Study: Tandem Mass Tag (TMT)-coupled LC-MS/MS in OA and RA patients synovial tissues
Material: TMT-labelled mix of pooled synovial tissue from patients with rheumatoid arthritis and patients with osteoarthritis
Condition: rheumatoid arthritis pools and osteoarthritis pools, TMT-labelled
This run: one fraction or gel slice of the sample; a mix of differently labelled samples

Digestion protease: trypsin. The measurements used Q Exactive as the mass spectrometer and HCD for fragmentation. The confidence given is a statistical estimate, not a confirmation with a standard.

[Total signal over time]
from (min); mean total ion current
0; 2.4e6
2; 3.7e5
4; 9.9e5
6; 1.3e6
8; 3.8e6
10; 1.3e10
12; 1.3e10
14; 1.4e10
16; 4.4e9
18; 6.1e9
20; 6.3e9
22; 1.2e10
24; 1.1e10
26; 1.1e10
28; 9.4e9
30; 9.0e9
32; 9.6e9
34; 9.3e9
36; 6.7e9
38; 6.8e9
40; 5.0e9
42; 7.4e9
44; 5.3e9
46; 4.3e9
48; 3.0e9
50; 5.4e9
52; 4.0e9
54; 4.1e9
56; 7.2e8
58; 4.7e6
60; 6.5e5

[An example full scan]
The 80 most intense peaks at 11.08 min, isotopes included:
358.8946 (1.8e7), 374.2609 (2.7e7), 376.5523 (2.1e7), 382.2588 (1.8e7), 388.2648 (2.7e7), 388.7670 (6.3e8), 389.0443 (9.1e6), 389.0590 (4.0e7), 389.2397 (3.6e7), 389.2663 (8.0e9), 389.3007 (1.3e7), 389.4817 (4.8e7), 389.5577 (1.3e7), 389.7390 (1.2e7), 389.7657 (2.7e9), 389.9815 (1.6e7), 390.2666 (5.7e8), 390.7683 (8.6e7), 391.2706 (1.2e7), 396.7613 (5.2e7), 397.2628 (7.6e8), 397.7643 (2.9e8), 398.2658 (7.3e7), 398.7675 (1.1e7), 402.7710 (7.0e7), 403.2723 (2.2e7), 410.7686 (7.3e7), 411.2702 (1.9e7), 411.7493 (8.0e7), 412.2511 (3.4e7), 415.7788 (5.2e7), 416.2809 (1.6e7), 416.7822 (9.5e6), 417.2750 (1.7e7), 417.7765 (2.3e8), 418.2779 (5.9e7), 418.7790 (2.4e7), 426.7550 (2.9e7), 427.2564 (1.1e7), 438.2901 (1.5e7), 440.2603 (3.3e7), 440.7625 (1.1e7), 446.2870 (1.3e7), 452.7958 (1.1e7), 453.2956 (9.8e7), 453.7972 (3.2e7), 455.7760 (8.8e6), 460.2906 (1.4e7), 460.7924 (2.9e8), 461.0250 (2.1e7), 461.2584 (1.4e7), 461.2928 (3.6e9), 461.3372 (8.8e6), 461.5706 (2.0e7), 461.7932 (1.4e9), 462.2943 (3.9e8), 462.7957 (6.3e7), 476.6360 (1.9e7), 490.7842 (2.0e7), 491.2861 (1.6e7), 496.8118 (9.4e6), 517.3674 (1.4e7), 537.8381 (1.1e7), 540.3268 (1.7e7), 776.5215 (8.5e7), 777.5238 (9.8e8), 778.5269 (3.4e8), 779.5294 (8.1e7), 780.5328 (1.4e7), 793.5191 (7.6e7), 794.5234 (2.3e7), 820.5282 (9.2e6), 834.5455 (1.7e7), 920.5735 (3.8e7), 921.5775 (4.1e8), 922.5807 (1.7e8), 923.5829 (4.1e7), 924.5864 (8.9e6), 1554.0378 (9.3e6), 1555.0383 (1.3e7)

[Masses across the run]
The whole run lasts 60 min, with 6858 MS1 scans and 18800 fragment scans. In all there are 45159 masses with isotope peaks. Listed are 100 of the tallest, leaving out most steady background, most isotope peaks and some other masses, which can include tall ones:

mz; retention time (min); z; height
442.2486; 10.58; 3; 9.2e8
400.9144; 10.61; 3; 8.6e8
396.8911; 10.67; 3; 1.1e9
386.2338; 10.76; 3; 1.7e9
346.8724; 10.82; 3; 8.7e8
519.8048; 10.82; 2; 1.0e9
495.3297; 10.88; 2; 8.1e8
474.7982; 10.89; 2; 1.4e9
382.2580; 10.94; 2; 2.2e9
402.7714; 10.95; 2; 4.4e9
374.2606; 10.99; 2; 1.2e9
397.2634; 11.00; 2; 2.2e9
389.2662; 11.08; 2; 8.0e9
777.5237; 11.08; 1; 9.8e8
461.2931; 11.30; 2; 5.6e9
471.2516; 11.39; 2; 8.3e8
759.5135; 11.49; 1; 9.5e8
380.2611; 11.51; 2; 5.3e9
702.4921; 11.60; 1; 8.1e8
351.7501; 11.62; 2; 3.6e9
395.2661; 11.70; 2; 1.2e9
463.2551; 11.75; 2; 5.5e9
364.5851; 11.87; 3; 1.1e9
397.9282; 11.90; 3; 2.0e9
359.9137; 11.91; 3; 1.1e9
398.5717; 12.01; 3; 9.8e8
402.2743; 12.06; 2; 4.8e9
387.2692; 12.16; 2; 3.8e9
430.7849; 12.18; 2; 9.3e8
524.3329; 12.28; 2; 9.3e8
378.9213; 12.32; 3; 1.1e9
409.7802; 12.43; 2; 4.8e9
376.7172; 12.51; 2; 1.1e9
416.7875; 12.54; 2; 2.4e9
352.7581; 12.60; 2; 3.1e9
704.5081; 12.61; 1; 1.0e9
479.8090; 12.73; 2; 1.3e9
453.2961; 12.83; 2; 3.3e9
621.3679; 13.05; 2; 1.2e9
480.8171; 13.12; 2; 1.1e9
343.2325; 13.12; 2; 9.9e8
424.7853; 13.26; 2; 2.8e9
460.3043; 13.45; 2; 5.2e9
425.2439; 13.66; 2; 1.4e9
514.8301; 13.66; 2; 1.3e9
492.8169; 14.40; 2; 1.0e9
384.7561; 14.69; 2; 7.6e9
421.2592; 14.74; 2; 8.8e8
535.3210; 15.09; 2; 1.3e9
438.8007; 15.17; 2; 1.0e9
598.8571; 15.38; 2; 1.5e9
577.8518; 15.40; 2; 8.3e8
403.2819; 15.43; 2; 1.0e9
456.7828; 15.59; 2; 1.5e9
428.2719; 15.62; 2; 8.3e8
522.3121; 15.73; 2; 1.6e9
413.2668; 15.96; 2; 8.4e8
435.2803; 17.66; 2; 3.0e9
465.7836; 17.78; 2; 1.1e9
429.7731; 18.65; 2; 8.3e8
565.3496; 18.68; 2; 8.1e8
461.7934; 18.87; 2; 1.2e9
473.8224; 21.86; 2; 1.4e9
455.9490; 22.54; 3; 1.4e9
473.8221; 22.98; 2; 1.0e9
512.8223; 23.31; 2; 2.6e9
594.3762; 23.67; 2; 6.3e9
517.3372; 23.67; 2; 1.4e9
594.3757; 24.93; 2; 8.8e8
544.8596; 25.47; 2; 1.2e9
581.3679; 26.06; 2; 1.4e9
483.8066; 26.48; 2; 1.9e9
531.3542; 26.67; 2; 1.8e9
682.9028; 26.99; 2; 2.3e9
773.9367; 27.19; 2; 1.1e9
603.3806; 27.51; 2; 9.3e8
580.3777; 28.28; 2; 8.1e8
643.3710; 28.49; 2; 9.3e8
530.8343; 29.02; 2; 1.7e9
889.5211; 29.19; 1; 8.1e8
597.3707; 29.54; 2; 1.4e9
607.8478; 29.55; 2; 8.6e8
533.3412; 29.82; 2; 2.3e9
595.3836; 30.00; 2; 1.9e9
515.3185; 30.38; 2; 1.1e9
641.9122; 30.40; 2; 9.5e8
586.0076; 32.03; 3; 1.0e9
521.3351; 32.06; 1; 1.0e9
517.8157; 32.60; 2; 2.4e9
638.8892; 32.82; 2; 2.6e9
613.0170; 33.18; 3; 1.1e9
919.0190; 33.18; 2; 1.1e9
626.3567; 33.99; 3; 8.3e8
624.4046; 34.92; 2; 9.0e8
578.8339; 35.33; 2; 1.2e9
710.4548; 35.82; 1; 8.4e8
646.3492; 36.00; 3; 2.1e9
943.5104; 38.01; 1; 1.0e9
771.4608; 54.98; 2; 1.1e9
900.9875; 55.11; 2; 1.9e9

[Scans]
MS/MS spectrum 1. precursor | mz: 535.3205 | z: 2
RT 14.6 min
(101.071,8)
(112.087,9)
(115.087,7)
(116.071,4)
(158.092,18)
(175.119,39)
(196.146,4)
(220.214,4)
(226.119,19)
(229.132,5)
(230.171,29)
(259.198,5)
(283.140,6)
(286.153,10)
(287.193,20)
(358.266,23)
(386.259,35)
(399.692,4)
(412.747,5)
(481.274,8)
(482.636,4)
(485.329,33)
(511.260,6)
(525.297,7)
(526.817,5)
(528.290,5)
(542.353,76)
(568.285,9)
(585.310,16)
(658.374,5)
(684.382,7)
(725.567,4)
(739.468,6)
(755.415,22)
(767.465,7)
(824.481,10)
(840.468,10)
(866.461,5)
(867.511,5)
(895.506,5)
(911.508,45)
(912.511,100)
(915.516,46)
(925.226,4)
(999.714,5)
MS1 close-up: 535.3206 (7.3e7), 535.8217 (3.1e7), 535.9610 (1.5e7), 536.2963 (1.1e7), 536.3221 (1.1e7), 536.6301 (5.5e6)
Peptide: [TMT6plex]-GVVGPQGAR
Posterior probability: 0.99
Protein: Collagen alpha-2(I) chain (COL1A2, P08123)
Ion assignments: 175.119 is y1 | 528.290 is y5 | 585.310 is y6 | 684.382 is y7 | 287.193 is b1 | 386.259 is b2 | 485.329 is b3 | 542.353 is b4 | 767.465 is b6 | 824.481 is b7 | 895.506 is b8 | 158.092 is y1-NH3 | 229.132 is y2-NH3 | 286.153 is y3-NH3 | 511.260 is y5-NH3 | 568.285 is y6-NH3 | 259.198 is a1 | 358.266 is a2 | 739.468 is a6 | 226.119 is PQ internal | 283.140 is GPQ internal | 101.071 is Q immonium | 112.087 is R-NH3 immonium | 230.171 is intact tag

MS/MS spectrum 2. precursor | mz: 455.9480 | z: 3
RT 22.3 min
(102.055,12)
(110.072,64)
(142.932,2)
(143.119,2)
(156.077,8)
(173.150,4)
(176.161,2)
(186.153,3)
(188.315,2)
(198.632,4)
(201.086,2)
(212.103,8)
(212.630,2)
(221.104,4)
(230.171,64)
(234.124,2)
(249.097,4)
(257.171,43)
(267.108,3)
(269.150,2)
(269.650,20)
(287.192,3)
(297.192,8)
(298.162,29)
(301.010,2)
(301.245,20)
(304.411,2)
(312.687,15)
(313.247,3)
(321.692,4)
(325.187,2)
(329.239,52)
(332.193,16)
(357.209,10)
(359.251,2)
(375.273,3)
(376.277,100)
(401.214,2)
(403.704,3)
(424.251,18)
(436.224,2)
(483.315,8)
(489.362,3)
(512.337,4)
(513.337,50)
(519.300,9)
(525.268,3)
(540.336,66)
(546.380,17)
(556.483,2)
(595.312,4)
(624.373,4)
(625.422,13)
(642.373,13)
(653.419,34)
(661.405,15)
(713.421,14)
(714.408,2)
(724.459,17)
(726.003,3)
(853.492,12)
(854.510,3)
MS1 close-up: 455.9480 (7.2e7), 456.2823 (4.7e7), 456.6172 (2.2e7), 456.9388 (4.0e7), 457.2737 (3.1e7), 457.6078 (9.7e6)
Peptide: [TMT6plex]-VPGGLAEHK[TMT6plex]
Posterior probability: 0.99
Protein: Decorin (DCN, P07585)
Ion assignments: 376.277 is y1 | 513.337 is y2 | 257.171 is y2^2+ | 642.373 is y3 | 321.692 is y3^2+ | 713.421 is y4 | 357.209 is y4^2+ | 519.300 is y8^2+ | 329.239 is b1 | 483.315 is b3 | 540.336 is b4 | 653.419 is b5 | 724.459 is b6 | 853.492 is b7 | 359.251 is y1-NH3 | 624.373 is y3-H2O | 312.687 is y3-H2O^2+ | 301.245 is a1 | 512.337 is a4 | 625.422 is a5 | 201.086 is AE internal | 212.103 is PGG internal | 249.097 is EH-H2O internal | 267.108 is EH internal | 325.187 is PGGL internal | 525.268 is PGGLAE internal | 102.055 is E immonium | 110.072 is H immonium | 230.171 is intact tag

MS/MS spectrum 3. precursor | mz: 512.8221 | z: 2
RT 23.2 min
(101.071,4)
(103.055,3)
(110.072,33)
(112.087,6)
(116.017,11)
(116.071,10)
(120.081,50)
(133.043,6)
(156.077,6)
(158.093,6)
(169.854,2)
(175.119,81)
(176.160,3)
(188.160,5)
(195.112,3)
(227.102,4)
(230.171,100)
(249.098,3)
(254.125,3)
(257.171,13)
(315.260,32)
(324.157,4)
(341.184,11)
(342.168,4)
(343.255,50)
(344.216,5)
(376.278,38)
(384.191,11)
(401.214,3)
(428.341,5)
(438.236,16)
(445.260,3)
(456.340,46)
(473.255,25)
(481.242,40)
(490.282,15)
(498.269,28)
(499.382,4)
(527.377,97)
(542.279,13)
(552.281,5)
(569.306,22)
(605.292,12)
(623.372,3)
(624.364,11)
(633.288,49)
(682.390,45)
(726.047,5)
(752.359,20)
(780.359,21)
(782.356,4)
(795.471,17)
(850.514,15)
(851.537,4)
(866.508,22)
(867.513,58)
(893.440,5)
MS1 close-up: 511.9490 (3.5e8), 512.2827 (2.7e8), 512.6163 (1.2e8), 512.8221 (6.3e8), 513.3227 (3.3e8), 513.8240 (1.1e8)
Peptide: [TMT6plex]-IIAPPER
Posterior probability: 0.95
Protein: Actin, cytoplasmic 2 (ACTG1, P63261) (or a close relative)
Ion assignments: 175.119 is y1 | 401.214 is y3 | 498.269 is y4 | 569.306 is y5 | 682.390 is y6 | 343.255 is b1 | 456.340 is b2 | 527.377 is b3 | 158.093 is y1-NH3 | 384.191 is y3-NH3 | 481.242 is y4-NH3 | 552.281 is y5-NH3 | 315.260 is a1 | 428.341 is a2 | 499.382 is a3 | 195.112 is PP internal | 227.102 is PE internal | 324.157 is PPE internal | 112.087 is R-NH3 immonium | 230.171 is intact tag

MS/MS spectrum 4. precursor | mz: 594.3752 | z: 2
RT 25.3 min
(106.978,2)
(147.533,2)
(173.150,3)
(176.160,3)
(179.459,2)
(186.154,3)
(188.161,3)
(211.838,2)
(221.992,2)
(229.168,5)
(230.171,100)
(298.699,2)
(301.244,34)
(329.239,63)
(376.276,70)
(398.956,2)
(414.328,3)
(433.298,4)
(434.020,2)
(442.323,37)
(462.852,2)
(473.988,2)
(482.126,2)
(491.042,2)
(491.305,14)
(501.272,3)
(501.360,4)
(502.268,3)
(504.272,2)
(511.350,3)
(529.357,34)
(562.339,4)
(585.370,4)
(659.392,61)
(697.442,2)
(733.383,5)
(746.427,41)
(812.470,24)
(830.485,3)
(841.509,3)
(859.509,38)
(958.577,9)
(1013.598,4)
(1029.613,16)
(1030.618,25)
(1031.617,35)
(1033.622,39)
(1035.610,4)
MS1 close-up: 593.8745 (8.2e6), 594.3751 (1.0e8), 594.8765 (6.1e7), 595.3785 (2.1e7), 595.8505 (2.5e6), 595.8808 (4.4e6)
Peptide: [TMT6plex]-VLSPADK[TMT6plex]
Posterior probability: 0.99
Protein: Hemoglobin subunit alpha (HBA1, P69905) (or a close relative)
Ion assignments: 376.276 is y1 | 491.305 is y2 | 562.339 is y3 | 659.392 is y4 | 746.427 is y5 | 859.509 is y6 | 329.239 is b1 | 442.323 is b2 | 529.357 is b3 | 697.442 is b5 | 812.470 is b6 | 841.509 is y6-H2O | 511.350 is b3-H2O | 301.244 is a1 | 414.328 is a2 | 501.360 is a3 | 585.370 is parent-H2O^2+ | 230.171 is intact tag

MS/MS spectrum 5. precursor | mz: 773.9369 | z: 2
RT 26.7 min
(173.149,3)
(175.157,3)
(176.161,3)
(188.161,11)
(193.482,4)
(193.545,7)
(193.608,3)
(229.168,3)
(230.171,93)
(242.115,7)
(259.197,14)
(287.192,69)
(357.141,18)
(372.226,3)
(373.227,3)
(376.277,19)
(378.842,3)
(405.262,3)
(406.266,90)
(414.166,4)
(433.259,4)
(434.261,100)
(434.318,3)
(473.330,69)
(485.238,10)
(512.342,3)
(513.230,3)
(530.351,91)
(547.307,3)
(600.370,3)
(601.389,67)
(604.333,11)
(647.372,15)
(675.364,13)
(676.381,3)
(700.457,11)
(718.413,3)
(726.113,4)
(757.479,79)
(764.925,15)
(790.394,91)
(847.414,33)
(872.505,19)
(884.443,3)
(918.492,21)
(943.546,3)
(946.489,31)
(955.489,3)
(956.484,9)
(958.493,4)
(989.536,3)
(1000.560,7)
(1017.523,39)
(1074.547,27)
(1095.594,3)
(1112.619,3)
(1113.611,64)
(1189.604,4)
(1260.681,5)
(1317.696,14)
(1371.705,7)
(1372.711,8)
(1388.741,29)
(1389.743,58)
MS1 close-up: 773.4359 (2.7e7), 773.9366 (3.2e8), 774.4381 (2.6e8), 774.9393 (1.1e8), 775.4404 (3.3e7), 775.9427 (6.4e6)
Peptide: [TMT6plex]-GFP[Oxidation]GADGVAGPK[TMT6plex]
Posterior probability: 0.90
Protein: Collagen alpha-1(I) chain (COL1A1, P02452)
Ion assignments: 376.277 is y1 | 473.330 is y2 | 530.351 is y3 | 601.389 is y4 | 700.457 is y5 | 757.479 is y6 | 872.505 is y7 | 943.546 is y8 | 1000.560 is y9 | 1113.611 is y10 | 1260.681 is y11 | 287.192 is b1 | 434.261 is b2 | 547.307 is b3 | 604.333 is b4 | 675.364 is b5 | 790.394 is b6 | 847.414 is b7 | 946.489 is b8 | 1017.523 is b9 | 1074.547 is b10 | 512.342 is y3-H2O | 1095.594 is y10-H2O | 259.197 is a1 | 406.266 is a2 | 647.372 is a5 | 918.492 is a8 | 764.925 is parent-H2O^2+ | 242.115 is P[Oxidation]GA internal | 357.141 is P[Oxidation]GAD internal | 414.166 is P[Oxidation]GADG internal | 513.230 is P[Oxidation]GADGV internal | 230.171 is intact tag

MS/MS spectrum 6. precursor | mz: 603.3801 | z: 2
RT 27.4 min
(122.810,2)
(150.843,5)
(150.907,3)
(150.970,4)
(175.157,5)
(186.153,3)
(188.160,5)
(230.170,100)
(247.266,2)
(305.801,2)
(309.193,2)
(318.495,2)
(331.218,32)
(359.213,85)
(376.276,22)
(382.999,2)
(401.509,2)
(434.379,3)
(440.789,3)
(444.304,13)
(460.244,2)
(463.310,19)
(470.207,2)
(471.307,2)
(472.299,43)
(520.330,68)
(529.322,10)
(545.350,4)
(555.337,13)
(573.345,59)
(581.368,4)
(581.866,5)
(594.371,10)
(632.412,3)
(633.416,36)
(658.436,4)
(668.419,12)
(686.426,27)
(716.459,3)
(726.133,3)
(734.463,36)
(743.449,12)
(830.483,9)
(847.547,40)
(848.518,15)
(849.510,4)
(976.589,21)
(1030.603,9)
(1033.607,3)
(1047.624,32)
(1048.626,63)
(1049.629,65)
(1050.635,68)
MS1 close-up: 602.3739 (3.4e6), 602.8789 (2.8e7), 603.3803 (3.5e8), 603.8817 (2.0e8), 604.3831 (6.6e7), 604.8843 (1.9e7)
Peptide: [TMT6plex]-ELTLGSK[TMT6plex]
Posterior probability: 0.85
Competing matches: [TMT6plex]-ELTIGSK[TMT6plex] (0.15)
The I/L forms fit the peaks equally well.
Protein: Titin (TTN, Q8WZ42) (or a close relative)
Ion assignments for the first candidate: 376.276 is y1 | 463.310 is y2 | 520.330 is y3 | 633.416 is y4 | 734.463 is y5 | 847.547 is y6 | 359.213 is b1 | 472.299 is b2 | 573.345 is b3 | 686.426 is b4 | 743.449 is b5 | 830.483 is b6 | 716.459 is y5-H2O | 555.337 is b3-H2O | 668.419 is b4-H2O | 331.218 is a1 | 444.304 is a2 | 545.350 is a3 | 658.436 is a4 | 594.371 is parent-H2O^2+ | 230.170 is intact tag

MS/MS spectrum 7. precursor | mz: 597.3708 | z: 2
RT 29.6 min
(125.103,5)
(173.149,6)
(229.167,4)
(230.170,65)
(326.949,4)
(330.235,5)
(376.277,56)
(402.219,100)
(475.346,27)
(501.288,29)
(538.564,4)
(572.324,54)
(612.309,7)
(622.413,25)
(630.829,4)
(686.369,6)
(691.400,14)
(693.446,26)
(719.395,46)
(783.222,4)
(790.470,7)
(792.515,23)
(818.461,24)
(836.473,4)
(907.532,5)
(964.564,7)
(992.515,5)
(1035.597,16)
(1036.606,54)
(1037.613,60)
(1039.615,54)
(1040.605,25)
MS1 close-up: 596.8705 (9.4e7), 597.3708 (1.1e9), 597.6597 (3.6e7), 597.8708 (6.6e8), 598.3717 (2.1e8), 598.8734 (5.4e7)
Peptide: [TMT6plex]-GDVAFVK[TMT6plex]
Posterior probability: 0.99
Protein: Serotransferrin (TF, P02787) (or a close relative)
Ion assignments: 376.277 is y1 | 475.346 is y2 | 622.413 is y3 | 693.446 is y4 | 792.515 is y5 | 402.219 is b2 | 501.288 is b3 | 572.324 is b4 | 719.395 is b5 | 818.461 is b6 | 691.400 is a5 | 790.470 is a6 | 230.170 is intact tag

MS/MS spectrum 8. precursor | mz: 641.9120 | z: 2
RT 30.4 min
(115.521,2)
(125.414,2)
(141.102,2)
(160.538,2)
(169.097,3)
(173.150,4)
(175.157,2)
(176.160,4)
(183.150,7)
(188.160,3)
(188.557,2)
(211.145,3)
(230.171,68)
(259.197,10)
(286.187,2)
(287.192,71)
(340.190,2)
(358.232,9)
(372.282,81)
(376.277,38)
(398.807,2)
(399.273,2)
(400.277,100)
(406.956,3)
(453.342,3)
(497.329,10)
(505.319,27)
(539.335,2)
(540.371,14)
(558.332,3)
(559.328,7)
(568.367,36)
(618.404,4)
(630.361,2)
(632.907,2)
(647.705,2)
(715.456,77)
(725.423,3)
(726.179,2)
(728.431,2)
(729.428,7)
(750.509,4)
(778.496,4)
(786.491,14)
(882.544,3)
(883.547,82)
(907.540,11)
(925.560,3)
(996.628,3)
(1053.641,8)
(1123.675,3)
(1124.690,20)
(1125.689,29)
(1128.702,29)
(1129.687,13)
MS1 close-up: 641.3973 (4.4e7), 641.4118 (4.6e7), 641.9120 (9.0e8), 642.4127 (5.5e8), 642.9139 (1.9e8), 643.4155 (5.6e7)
Peptide: [TMT6plex]-GLPAPIEK[TMT6plex]
Posterior probability: 0.95
Protein: Immunoglobulin heavy constant gamma 2 (IGHG2, P01859) (or a close relative)
Ion assignments: 376.277 is y1 | 505.319 is y2 | 618.404 is y3 | 715.456 is y4 | 358.232 is y4^2+ | 786.491 is y5 | 883.547 is y6 | 996.628 is y7 | 287.192 is b1 | 400.277 is b2 | 497.329 is b3 | 568.367 is b4 | 778.496 is b6 | 907.540 is b7 | 259.197 is a1 | 372.282 is a2 | 540.371 is a4 | 750.509 is a6 | 632.907 is parent-H2O^2+ | 141.102 is PA-CO internal | 169.097 is PA internal | 183.150 is LP-CO internal | 211.145 is LP internal | 340.190 is PIE internal | 230.171 is intact tag

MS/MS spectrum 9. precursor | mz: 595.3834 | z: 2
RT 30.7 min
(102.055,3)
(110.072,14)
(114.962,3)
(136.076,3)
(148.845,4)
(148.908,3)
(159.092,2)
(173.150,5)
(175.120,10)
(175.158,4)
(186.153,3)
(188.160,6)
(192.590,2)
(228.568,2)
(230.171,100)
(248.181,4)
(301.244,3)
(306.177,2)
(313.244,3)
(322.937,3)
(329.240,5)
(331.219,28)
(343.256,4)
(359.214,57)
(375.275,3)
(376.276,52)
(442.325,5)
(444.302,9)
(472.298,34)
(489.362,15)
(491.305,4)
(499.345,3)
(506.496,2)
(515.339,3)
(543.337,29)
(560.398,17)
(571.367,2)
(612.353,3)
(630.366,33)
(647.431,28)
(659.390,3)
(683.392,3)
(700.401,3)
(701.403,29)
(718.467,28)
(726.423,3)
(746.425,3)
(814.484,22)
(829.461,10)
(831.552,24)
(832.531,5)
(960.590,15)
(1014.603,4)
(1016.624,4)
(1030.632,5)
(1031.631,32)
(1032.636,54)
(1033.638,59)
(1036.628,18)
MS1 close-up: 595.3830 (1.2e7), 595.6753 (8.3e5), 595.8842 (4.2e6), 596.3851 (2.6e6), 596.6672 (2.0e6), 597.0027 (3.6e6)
Peptide: [TMT6plex]-ELASALK[TMT6plex]
Posterior probability: 0.85
Competing matches: [TMT6plex]-ELASAIK[TMT6plex] (0.15)
The I/L forms fit the peaks equally well.
Protein: Annexin A2 (ANXA2, P07355) (or a close relative)
Ion assignments for the first candidate: 376.276 is y1 | 489.362 is y2 | 560.398 is y3 | 647.431 is y4 | 718.467 is y5 | 831.552 is y6 | 359.214 is b1 | 472.298 is b2 | 543.337 is b3 | 630.366 is b4 | 701.403 is b5 | 814.484 is b6 | 612.353 is b4-H2O | 683.392 is b5-H2O | 331.219 is a1 | 444.302 is a2 | 515.339 is a3 | 102.055 is E immonium | 230.171 is intact tag

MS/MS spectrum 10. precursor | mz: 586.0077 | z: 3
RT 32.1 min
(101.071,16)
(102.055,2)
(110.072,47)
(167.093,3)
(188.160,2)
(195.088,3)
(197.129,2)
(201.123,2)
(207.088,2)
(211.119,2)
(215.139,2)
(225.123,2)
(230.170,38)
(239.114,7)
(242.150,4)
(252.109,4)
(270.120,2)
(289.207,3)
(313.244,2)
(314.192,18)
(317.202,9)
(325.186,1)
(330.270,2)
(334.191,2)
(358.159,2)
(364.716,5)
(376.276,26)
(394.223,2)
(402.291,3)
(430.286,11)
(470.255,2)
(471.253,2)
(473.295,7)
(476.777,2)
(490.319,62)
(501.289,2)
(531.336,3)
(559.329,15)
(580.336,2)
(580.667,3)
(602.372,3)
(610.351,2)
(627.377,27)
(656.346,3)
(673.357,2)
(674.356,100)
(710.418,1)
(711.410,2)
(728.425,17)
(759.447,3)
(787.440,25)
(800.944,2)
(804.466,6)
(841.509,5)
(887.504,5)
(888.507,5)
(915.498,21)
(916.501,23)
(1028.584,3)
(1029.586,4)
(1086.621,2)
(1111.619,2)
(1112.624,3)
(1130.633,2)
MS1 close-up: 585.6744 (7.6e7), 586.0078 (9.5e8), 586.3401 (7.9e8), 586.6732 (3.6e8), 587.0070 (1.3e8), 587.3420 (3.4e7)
Peptide: [TMT6plex]-SLEDLQLTHNK[TMT6plex]
Posterior probability: 0.99
Protein: Lumican (LUM, P51884)
Ion assignments: 376.276 is y1 | 490.319 is y2 | 627.377 is y3 | 314.192 is y3^2+ | 728.425 is y4 | 364.716 is y4^2+ | 841.509 is y5 | 317.202 is b1 | 430.286 is b2 | 559.329 is b3 | 674.356 is b4 | 787.440 is b5 | 915.498 is b6 | 1028.584 is b7 | 473.295 is y2-NH3 | 610.351 is y3-NH3 | 710.418 is y4-H2O | 476.777 is y6-NH3^2+ | 656.346 is b4-H2O | 1111.619 is b8-H2O | 289.207 is a1 | 402.291 is a2 | 531.336 is a3 | 759.447 is a5 | 887.504 is a6 | 197.129 is LT-H2O internal | 211.119 is TH-CO internal | 215.139 is LT internal | 239.114 is TH internal | 242.150 is LQ internal | 252.109 is HN internal | 358.159 is LED internal | 101.071 is Q immonium | 102.055 is E immonium | 110.072 is H immonium | 230.170 is intact tag | 888.507 is a6 M+1 | 916.501 is b6 M+1

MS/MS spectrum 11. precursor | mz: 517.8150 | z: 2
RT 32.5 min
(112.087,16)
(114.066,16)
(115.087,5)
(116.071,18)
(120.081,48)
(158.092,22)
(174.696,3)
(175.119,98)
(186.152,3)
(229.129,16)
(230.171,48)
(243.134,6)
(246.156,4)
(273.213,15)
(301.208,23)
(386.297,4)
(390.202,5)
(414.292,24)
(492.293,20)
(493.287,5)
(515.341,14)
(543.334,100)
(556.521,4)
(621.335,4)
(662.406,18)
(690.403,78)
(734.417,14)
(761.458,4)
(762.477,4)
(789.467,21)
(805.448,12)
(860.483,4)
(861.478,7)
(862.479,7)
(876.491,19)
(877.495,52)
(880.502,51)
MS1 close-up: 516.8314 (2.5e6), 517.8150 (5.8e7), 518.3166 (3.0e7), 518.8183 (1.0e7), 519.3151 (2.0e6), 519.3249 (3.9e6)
Peptide: [TMT6plex]-ALEFVAR
Posterior probability: 0.99
Protein: Collagen alpha-3(VI) chain (COL6A3, P12111)
Ion assignments: 175.119 is y1 | 246.156 is y2 | 492.293 is y4 | 621.335 is y5 | 734.417 is y6 | 301.208 is b1 | 414.292 is b2 | 543.334 is b3 | 690.403 is b4 | 789.467 is b5 | 158.092 is y1-NH3 | 229.129 is y2-NH3 | 273.213 is a1 | 386.297 is a2 | 515.341 is a3 | 662.406 is a4 | 243.134 is LE internal | 390.202 is LEF internal | 112.087 is R-NH3 immonium | 120.081 is F immonium | 230.171 is intact tag

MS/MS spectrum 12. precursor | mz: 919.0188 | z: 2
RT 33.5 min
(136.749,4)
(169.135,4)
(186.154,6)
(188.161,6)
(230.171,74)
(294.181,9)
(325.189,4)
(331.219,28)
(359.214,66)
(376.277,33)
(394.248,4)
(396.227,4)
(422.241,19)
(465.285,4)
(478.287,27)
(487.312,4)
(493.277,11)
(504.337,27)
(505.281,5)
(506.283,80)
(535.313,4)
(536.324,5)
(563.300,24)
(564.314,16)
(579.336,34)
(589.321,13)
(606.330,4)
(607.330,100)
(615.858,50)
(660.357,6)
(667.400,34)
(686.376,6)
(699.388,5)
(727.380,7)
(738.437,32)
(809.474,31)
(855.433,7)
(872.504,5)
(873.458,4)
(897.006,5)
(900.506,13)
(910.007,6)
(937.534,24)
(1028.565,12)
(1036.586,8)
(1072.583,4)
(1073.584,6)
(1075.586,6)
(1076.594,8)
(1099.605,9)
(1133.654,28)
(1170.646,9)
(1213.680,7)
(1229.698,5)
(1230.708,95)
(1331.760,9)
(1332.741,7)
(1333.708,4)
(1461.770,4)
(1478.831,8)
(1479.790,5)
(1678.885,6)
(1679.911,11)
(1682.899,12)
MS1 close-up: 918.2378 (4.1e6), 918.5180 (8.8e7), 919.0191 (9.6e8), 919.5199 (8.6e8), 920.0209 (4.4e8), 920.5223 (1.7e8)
Peptide: [TMT6plex]-EFTPPVQAAYQK[TMT6plex]
Posterior probability: 0.99
Protein: Hemoglobin subunit beta (HBB, P68871) (or a close relative)
Ion assignments: 376.277 is y1 | 504.337 is y2 | 667.400 is y3 | 738.437 is y4 | 809.474 is y5 | 937.534 is y6 | 1133.654 is y8 | 1230.708 is y9 | 615.858 is y9^2+ | 1331.760 is y10 | 1478.831 is y11 | 359.214 is b1 | 506.283 is b2 | 607.330 is b3 | 900.506 is b6 | 1028.565 is b7 | 1099.605 is b8 | 1170.646 is b9 | 1333.708 is b10 | 1461.770 is b11 | 487.312 is y2-NH3 | 1213.680 is y9-NH3 | 589.321 is b3-H2O | 686.376 is b4-H2O | 331.219 is a1 | 478.287 is a2 | 579.336 is a3 | 910.007 is parent-H2O^2+ | 294.181 is PPV internal | 325.189 is PVQ internal | 396.227 is PVQA internal | 422.241 is PPVQ internal | 493.277 is PPVQA internal | 564.314 is PPVQAA internal | 230.171 is intact tag

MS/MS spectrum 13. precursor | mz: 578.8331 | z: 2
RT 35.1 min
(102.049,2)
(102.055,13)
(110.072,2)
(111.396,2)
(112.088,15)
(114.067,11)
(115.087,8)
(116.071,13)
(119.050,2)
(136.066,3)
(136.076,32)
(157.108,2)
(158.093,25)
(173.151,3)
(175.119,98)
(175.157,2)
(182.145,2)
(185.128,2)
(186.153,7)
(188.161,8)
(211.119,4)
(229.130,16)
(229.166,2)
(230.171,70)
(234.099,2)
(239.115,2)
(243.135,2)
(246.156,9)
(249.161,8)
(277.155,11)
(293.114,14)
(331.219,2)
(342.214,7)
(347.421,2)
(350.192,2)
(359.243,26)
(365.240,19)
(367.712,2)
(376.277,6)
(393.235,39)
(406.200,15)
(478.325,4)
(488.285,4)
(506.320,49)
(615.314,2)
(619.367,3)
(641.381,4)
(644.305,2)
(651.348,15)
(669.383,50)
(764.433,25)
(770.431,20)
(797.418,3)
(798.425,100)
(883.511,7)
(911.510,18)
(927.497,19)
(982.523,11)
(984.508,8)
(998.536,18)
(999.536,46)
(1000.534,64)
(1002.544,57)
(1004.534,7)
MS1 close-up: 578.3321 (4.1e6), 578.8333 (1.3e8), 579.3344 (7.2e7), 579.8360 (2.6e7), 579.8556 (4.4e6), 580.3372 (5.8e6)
Peptide: [TMT6plex]-YLYEIAR
Posterior probability: 0.99
Protein: Albumin (ALB, P02768)
Ion assignments: 175.119 is y1 | 246.156 is y2 | 359.243 is y3 | 488.285 is y4 | 651.348 is y5 | 764.433 is y6 | 393.235 is b1 | 506.320 is b2 | 669.383 is b3 | 798.425 is b4 | 911.510 is b5 | 157.108 is y1-H2O | 158.093 is y1-NH3 | 229.130 is y2-NH3 | 342.214 is y3-NH3 | 365.240 is a1 | 478.325 is a2 | 770.431 is a4 | 883.511 is a5 | 185.128 is IA internal | 243.135 is EI internal | 249.161 is LY-CO internal | 277.155 is LY internal | 293.114 is YE internal | 406.200 is LYE internal | 102.055 is E immonium | 112.088 is R-NH3 immonium | 136.076 is Y immonium | 230.171 is intact tag

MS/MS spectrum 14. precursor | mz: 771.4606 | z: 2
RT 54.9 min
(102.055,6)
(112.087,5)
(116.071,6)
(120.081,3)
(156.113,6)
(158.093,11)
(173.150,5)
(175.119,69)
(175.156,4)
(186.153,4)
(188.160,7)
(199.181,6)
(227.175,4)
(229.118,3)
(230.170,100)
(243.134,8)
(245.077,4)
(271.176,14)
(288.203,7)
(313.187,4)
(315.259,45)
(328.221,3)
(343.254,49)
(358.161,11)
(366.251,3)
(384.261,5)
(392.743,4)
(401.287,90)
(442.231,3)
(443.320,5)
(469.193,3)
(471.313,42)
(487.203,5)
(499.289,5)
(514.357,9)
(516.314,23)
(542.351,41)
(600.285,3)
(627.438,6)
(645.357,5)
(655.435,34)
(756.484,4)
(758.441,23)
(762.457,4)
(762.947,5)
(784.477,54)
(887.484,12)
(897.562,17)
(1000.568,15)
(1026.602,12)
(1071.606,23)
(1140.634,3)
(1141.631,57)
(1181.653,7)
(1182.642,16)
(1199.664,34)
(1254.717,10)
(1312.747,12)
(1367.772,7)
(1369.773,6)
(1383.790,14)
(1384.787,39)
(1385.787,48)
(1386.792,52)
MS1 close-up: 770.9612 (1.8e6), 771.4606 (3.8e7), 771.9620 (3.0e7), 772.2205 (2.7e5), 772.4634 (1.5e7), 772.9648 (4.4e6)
Peptide: [TMT6plex]-IQAIELEDLLR
Posterior probability: 0.99
Protein: Biglycan (BGN, P21810)
Ion assignments: 175.119 is y1 | 288.203 is y2 | 401.287 is y3 | 516.314 is y4 | 645.357 is y5 | 758.441 is y6 | 887.484 is y7 | 1000.568 is y8 | 1071.606 is y9 | 1199.664 is y10 | 343.254 is b1 | 471.313 is b2 | 542.351 is b3 | 655.435 is b4 | 784.477 is b5 | 897.562 is b6 | 1026.602 is b7 | 1141.631 is b8 | 1254.717 is b9 | 158.093 is y1-NH3 | 271.176 is y2-NH3 | 384.261 is y3-NH3 | 499.289 is y4-NH3 | 1181.653 is y10-H2O | 1182.642 is y10-NH3 | 315.259 is a1 | 443.320 is a2 | 514.357 is a3 | 627.438 is a4 | 756.484 is a5 | 762.457 is parent-H2O^2+ | 762.947 is parent-NH3^2+ | 199.181 is LL-CO internal | 227.175 is LL internal | 229.118 is DL internal | 243.134 is IE internal | 245.077 is ED internal | 313.187 is QAI internal | 358.161 is LED internal | 442.231 is QAIE internal | 487.203 is ELED internal | 102.055 is E immonium | 112.087 is R-NH3 immonium | 230.170 is intact tag

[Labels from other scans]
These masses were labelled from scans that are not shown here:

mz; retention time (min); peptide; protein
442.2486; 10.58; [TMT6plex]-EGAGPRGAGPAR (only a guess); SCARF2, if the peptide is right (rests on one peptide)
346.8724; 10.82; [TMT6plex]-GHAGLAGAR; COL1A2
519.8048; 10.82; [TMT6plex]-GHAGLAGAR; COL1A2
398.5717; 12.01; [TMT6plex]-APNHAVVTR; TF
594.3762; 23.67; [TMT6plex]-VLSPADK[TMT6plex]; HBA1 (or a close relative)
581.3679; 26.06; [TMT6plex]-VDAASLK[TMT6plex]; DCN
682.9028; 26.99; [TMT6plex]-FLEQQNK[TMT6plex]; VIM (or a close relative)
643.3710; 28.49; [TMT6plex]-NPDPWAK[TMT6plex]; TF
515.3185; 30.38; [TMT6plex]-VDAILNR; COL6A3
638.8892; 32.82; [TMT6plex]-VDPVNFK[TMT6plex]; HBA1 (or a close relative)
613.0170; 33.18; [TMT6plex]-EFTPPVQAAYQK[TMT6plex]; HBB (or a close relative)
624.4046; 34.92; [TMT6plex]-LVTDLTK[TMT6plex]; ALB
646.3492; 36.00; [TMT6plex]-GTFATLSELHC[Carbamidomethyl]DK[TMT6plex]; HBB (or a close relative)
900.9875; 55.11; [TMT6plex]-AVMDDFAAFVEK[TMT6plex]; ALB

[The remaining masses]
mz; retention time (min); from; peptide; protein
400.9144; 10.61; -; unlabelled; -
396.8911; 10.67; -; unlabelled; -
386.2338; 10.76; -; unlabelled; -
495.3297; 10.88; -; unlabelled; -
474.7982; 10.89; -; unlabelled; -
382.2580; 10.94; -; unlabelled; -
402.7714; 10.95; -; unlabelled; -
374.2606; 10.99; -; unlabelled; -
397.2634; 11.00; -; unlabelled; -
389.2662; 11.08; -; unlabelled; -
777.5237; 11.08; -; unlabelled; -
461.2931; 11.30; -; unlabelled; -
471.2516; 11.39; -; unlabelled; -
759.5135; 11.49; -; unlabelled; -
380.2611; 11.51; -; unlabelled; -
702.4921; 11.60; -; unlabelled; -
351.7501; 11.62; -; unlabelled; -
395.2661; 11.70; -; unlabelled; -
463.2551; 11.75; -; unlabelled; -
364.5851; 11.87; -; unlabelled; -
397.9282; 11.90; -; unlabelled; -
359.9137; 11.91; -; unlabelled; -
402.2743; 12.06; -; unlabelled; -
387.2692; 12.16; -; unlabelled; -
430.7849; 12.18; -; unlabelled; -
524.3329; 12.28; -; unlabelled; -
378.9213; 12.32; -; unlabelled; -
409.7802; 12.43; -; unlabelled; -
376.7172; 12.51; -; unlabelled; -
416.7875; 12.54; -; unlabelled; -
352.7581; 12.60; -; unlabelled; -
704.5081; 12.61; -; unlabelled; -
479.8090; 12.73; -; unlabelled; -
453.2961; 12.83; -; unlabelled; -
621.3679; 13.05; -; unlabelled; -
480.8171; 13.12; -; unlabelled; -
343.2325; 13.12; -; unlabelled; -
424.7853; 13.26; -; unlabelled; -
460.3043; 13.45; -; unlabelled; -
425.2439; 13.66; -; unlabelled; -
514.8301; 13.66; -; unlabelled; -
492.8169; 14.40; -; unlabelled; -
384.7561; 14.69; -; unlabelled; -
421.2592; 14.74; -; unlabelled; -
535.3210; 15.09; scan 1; [TMT6plex]-GVVGPQGAR; COL1A2
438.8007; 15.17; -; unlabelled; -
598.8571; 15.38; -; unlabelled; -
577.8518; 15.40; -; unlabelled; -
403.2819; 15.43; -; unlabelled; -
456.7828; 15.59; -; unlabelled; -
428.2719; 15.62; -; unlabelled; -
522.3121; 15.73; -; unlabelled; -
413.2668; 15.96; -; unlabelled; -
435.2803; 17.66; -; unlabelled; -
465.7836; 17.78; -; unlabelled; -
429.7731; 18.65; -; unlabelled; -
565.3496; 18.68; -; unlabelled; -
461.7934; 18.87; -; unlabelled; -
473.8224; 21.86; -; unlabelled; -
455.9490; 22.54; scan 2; [TMT6plex]-VPGGLAEHK[TMT6plex]; DCN
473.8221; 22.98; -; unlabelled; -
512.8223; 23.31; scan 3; [TMT6plex]-IIAPPER; ACTG1 (or a close relative)
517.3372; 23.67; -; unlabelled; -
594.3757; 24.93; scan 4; [TMT6plex]-VLSPADK[TMT6plex]; HBA1 (or a close relative)
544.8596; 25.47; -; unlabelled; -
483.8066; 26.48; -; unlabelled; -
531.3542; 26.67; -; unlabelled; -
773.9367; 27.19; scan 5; [TMT6plex]-GFP[Oxidation]GADGVAGPK[TMT6plex]; COL1A1
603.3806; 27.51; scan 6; [TMT6plex]-ELTLGSK[TMT6plex]; TTN (or a close relative)
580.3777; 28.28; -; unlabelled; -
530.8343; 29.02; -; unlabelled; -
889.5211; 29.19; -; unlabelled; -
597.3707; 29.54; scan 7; [TMT6plex]-GDVAFVK[TMT6plex]; TF (or a close relative)
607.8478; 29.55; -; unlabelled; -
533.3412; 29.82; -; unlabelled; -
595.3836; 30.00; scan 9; [TMT6plex]-ELASALK[TMT6plex]; ANXA2 (or a close relative)
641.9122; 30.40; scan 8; [TMT6plex]-GLPAPIEK[TMT6plex]; IGHG2 (or a close relative)
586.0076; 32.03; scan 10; [TMT6plex]-SLEDLQLTHNK[TMT6plex]; LUM
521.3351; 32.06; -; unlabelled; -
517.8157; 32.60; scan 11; [TMT6plex]-ALEFVAR; COL6A3
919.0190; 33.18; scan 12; [TMT6plex]-EFTPPVQAAYQK[TMT6plex]; HBB (or a close relative)
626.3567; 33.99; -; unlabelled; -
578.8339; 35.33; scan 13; [TMT6plex]-YLYEIAR; ALB
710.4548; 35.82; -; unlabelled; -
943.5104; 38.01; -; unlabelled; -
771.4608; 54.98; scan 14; [TMT6plex]-IQAIELEDLLR; BGN

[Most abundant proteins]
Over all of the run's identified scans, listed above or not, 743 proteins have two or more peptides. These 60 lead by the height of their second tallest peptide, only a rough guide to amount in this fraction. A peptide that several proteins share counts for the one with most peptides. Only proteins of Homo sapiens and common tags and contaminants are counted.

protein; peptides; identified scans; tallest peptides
Hemoglobin subunit alpha (HBA1, P69905); 16; 31; 6.3e9 2.6e9 1.6e8
Albumin (ALB, P02768); 46; 179; 2.6e9 1.9e9 1.9e9
Actin, cytoplasmic 2 (ACTG1, P63261) (or a close relative); 16; 67; 2.6e9 1.4e9 1.4e8
Decorin (DCN, P07585); 9; 20; 1.4e9 1.4e9 1.5e8
Collagen alpha-3(VI) chain (COL6A3, P12111); 57; 100; 2.4e9 1.1e9 5.5e8
Hemoglobin subunit beta (HBB, P68871); 9; 36; 2.1e9 1.1e9 2.2e8
Collagen alpha-2(I) chain (COL1A2, P08123); 19; 35; 1.3e9 1.0e9 3.9e8
Serotransferrin (TF, P02787); 25; 53; 1.4e9 9.8e8 9.3e8
Collagen alpha-1(I) chain (COL1A1, P02452); 20; 41; 1.1e9 8.0e8 6.5e8
Lumican (LUM, P51884); 8; 23; 1.0e9 6.8e8 3.3e8
Prelamin-A/C (LMNA, P02545); 19; 36; 6.2e8 5.8e8 4.3e8
Proteoglycan 4 (PRG4, Q92954); 14; 16; 7.5e8 5.7e8 3.7e7
Immunoglobulin gamma-1 heavy chain (P0DOX5) (or a close relative); 5; 9; 1.3e9 5.1e8 1.2e7
Histone H4 (H4C1, P62805); 6; 8; 7.8e8 4.9e8 2.2e7
Fibronectin (FN1, P02751); 36; 50; 6.9e8 4.4e8 3.5e8
Fibrinogen alpha chain (FGA, P02671); 11; 24; 1.4e9 3.6e8 2.5e8
Collagen alpha-1(III) chain (COL3A1, P02461); 17; 26; 4.5e8 3.3e8 2.4e8
Apolipoprotein A-I (APOA1, P02647); 11; 23; 7.2e8 2.9e8 2.3e8
Myosin-1 (MYH1, P12882); 36; 57; 2.8e8 2.7e8 2.0e8
Vimentin (VIM, P08670); 13; 41; 2.3e9 2.4e8 1.5e8
Fibrinogen beta chain (FGB, P02675); 15; 23; 2.9e8 2.3e8 2.1e8
Immunoglobulin heavy constant gamma 4 (IGHG4, P01861); 12; 23; 3.9e8 2.3e8 2.2e8
Fibrinogen gamma chain (FGG, P02679); 16; 34; 2.8e8 2.2e8 1.4e8
Myosin-9 (MYH9, P35579); 18; 30; 5.1e8 2.1e8 1.4e8
Glyceraldehyde-3-phosphate dehydrogenase (GAPDH, P04406); 13; 21; 5.0e8 2.0e8 6.4e7
Endoplasmin (HSP90B1, P14625); 10; 17; 2.4e8 2.0e8 1.9e8
Gelsolin (GSN, P06396); 13; 16; 2.8e8 2.0e8 1.1e8
Collagen alpha-1(XIV) chain (COL14A1, Q05707); 21; 33; 3.3e8 1.8e8 1.5e8
Annexin A2 (ANXA2, P07355); 9; 18; 1.9e9 1.8e8 4.5e7
Prosaposin (PSAP, P07602); 8; 12; 2.3e8 1.8e8 5.3e7
Myosin-2 (MYH2, Q9UKX2); 7; 11; 1.6e8 1.6e8 1.4e8
Phosphoglycerate kinase 1 (PGK1, P00558); 8; 10; 1.7e8 1.6e8 6.4e7
Histone H2A type 1-B/E (H2AC4, P04908) (or a close relative); 2; 5; 7.8e8 1.6e8
Peroxiredoxin-1 (PRDX1, Q06830); 5; 12; 1.6e8 1.5e8 1.1e8
Annexin A1 (ANXA1, P04083); 7; 12; 2.8e8 1.4e8 1.3e8
Immunoglobulin kappa light chain (P0DOX7); 5; 11; 4.9e8 1.4e8 2.3e7
Asporin (ASPN, Q9BXN1); 5; 11; 3.1e8 1.4e8 2.2e7
Neuroblast differentiation-associated protein AHNAK (AHNAK, Q09666); 44; 60; 4.8e8 1.3e8 6.8e7
Tenascin (TNC, P24821); 24; 33; 1.6e8 1.3e8 1.2e8
Collagen alpha-2(VI) chain (COL6A2, P12110); 11; 21; 7.0e8 1.3e8 6.3e7
Triosephosphate isomerase (TPI1, P60174); 7; 13; 2.9e8 1.2e8 3.6e7
Alpha-1-antichymotrypsin (SERPINA3, P01011); 6; 11; 1.5e8 1.2e8 9.1e6
Vitamin D-binding protein (GC, P02774); 7; 9; 2.4e8 1.2e8 1.2e8
Filamin-A (FLNA, P21333); 31; 43; 1.6e8 1.1e8 1.0e8
Complement C3 (C3, P01024); 16; 24; 2.5e8 1.1e8 1.6e7
ATP synthase F(1) complex subunit beta, mitochondrial (ATP5F1B, P06576); 9; 11; 1.3e8 1.1e8 7.8e7
Moesin (MSN, P26038); 9; 11; 2.1e8 1.1e8 3.4e7
Cofilin-1 (CFL1, P23528); 4; 8; 1.7e8 1.1e8 3.8e7
Calmodulin-1 (CALM1, P0DP23); 5; 7; 1.2e8 1.1e8 5.5e7
Heterogeneous nuclear ribonucleoproteins A2/B1 (HNRNPA2B1, P22626); 5; 6; 1.5e8 1.1e8 4.1e7
Elongation factor 1-gamma (EEF1G, P26641); 5; 6; 1.1e8 1.1e8 3.8e7
Peptidyl-prolyl cis-trans isomerase A (PPIA, P62937); 4; 6; 5.2e8 1.1e8 1.3e7
Alpha-enolase (ENO1, P06733); 8; 16; 1.9e8 9.8e7 8.5e7
Adenylyl cyclase-associated protein 1 (CAP1, Q01518); 6; 11; 1.5e8 9.8e7 6.9e6
Peptidyl-prolyl cis-trans isomerase B (PPIB, P23284); 5; 7; 8.9e7 8.8e7 7.3e7
Endoplasmic reticulum chaperone BiP (HSPA5, P11021); 9; 13; 1.2e9 8.7e7 5.3e7
Alpha-1-antitrypsin (SERPINA1, P01009); 12; 36; 1.3e8 8.4e7 4.7e7
Protein S100-A4 (S100A4, P26447); 4; 9; 1.9e8 8.3e7 8.3e6
Protein disulfide-isomerase A3 (PDIA3, P30101); 8; 13; 1.6e8 8.2e7 5.1e7
14-3-3 protein zeta/delta (YWHAZ, P63104); 4; 6; 1.6e8 8.0e7 2.4e7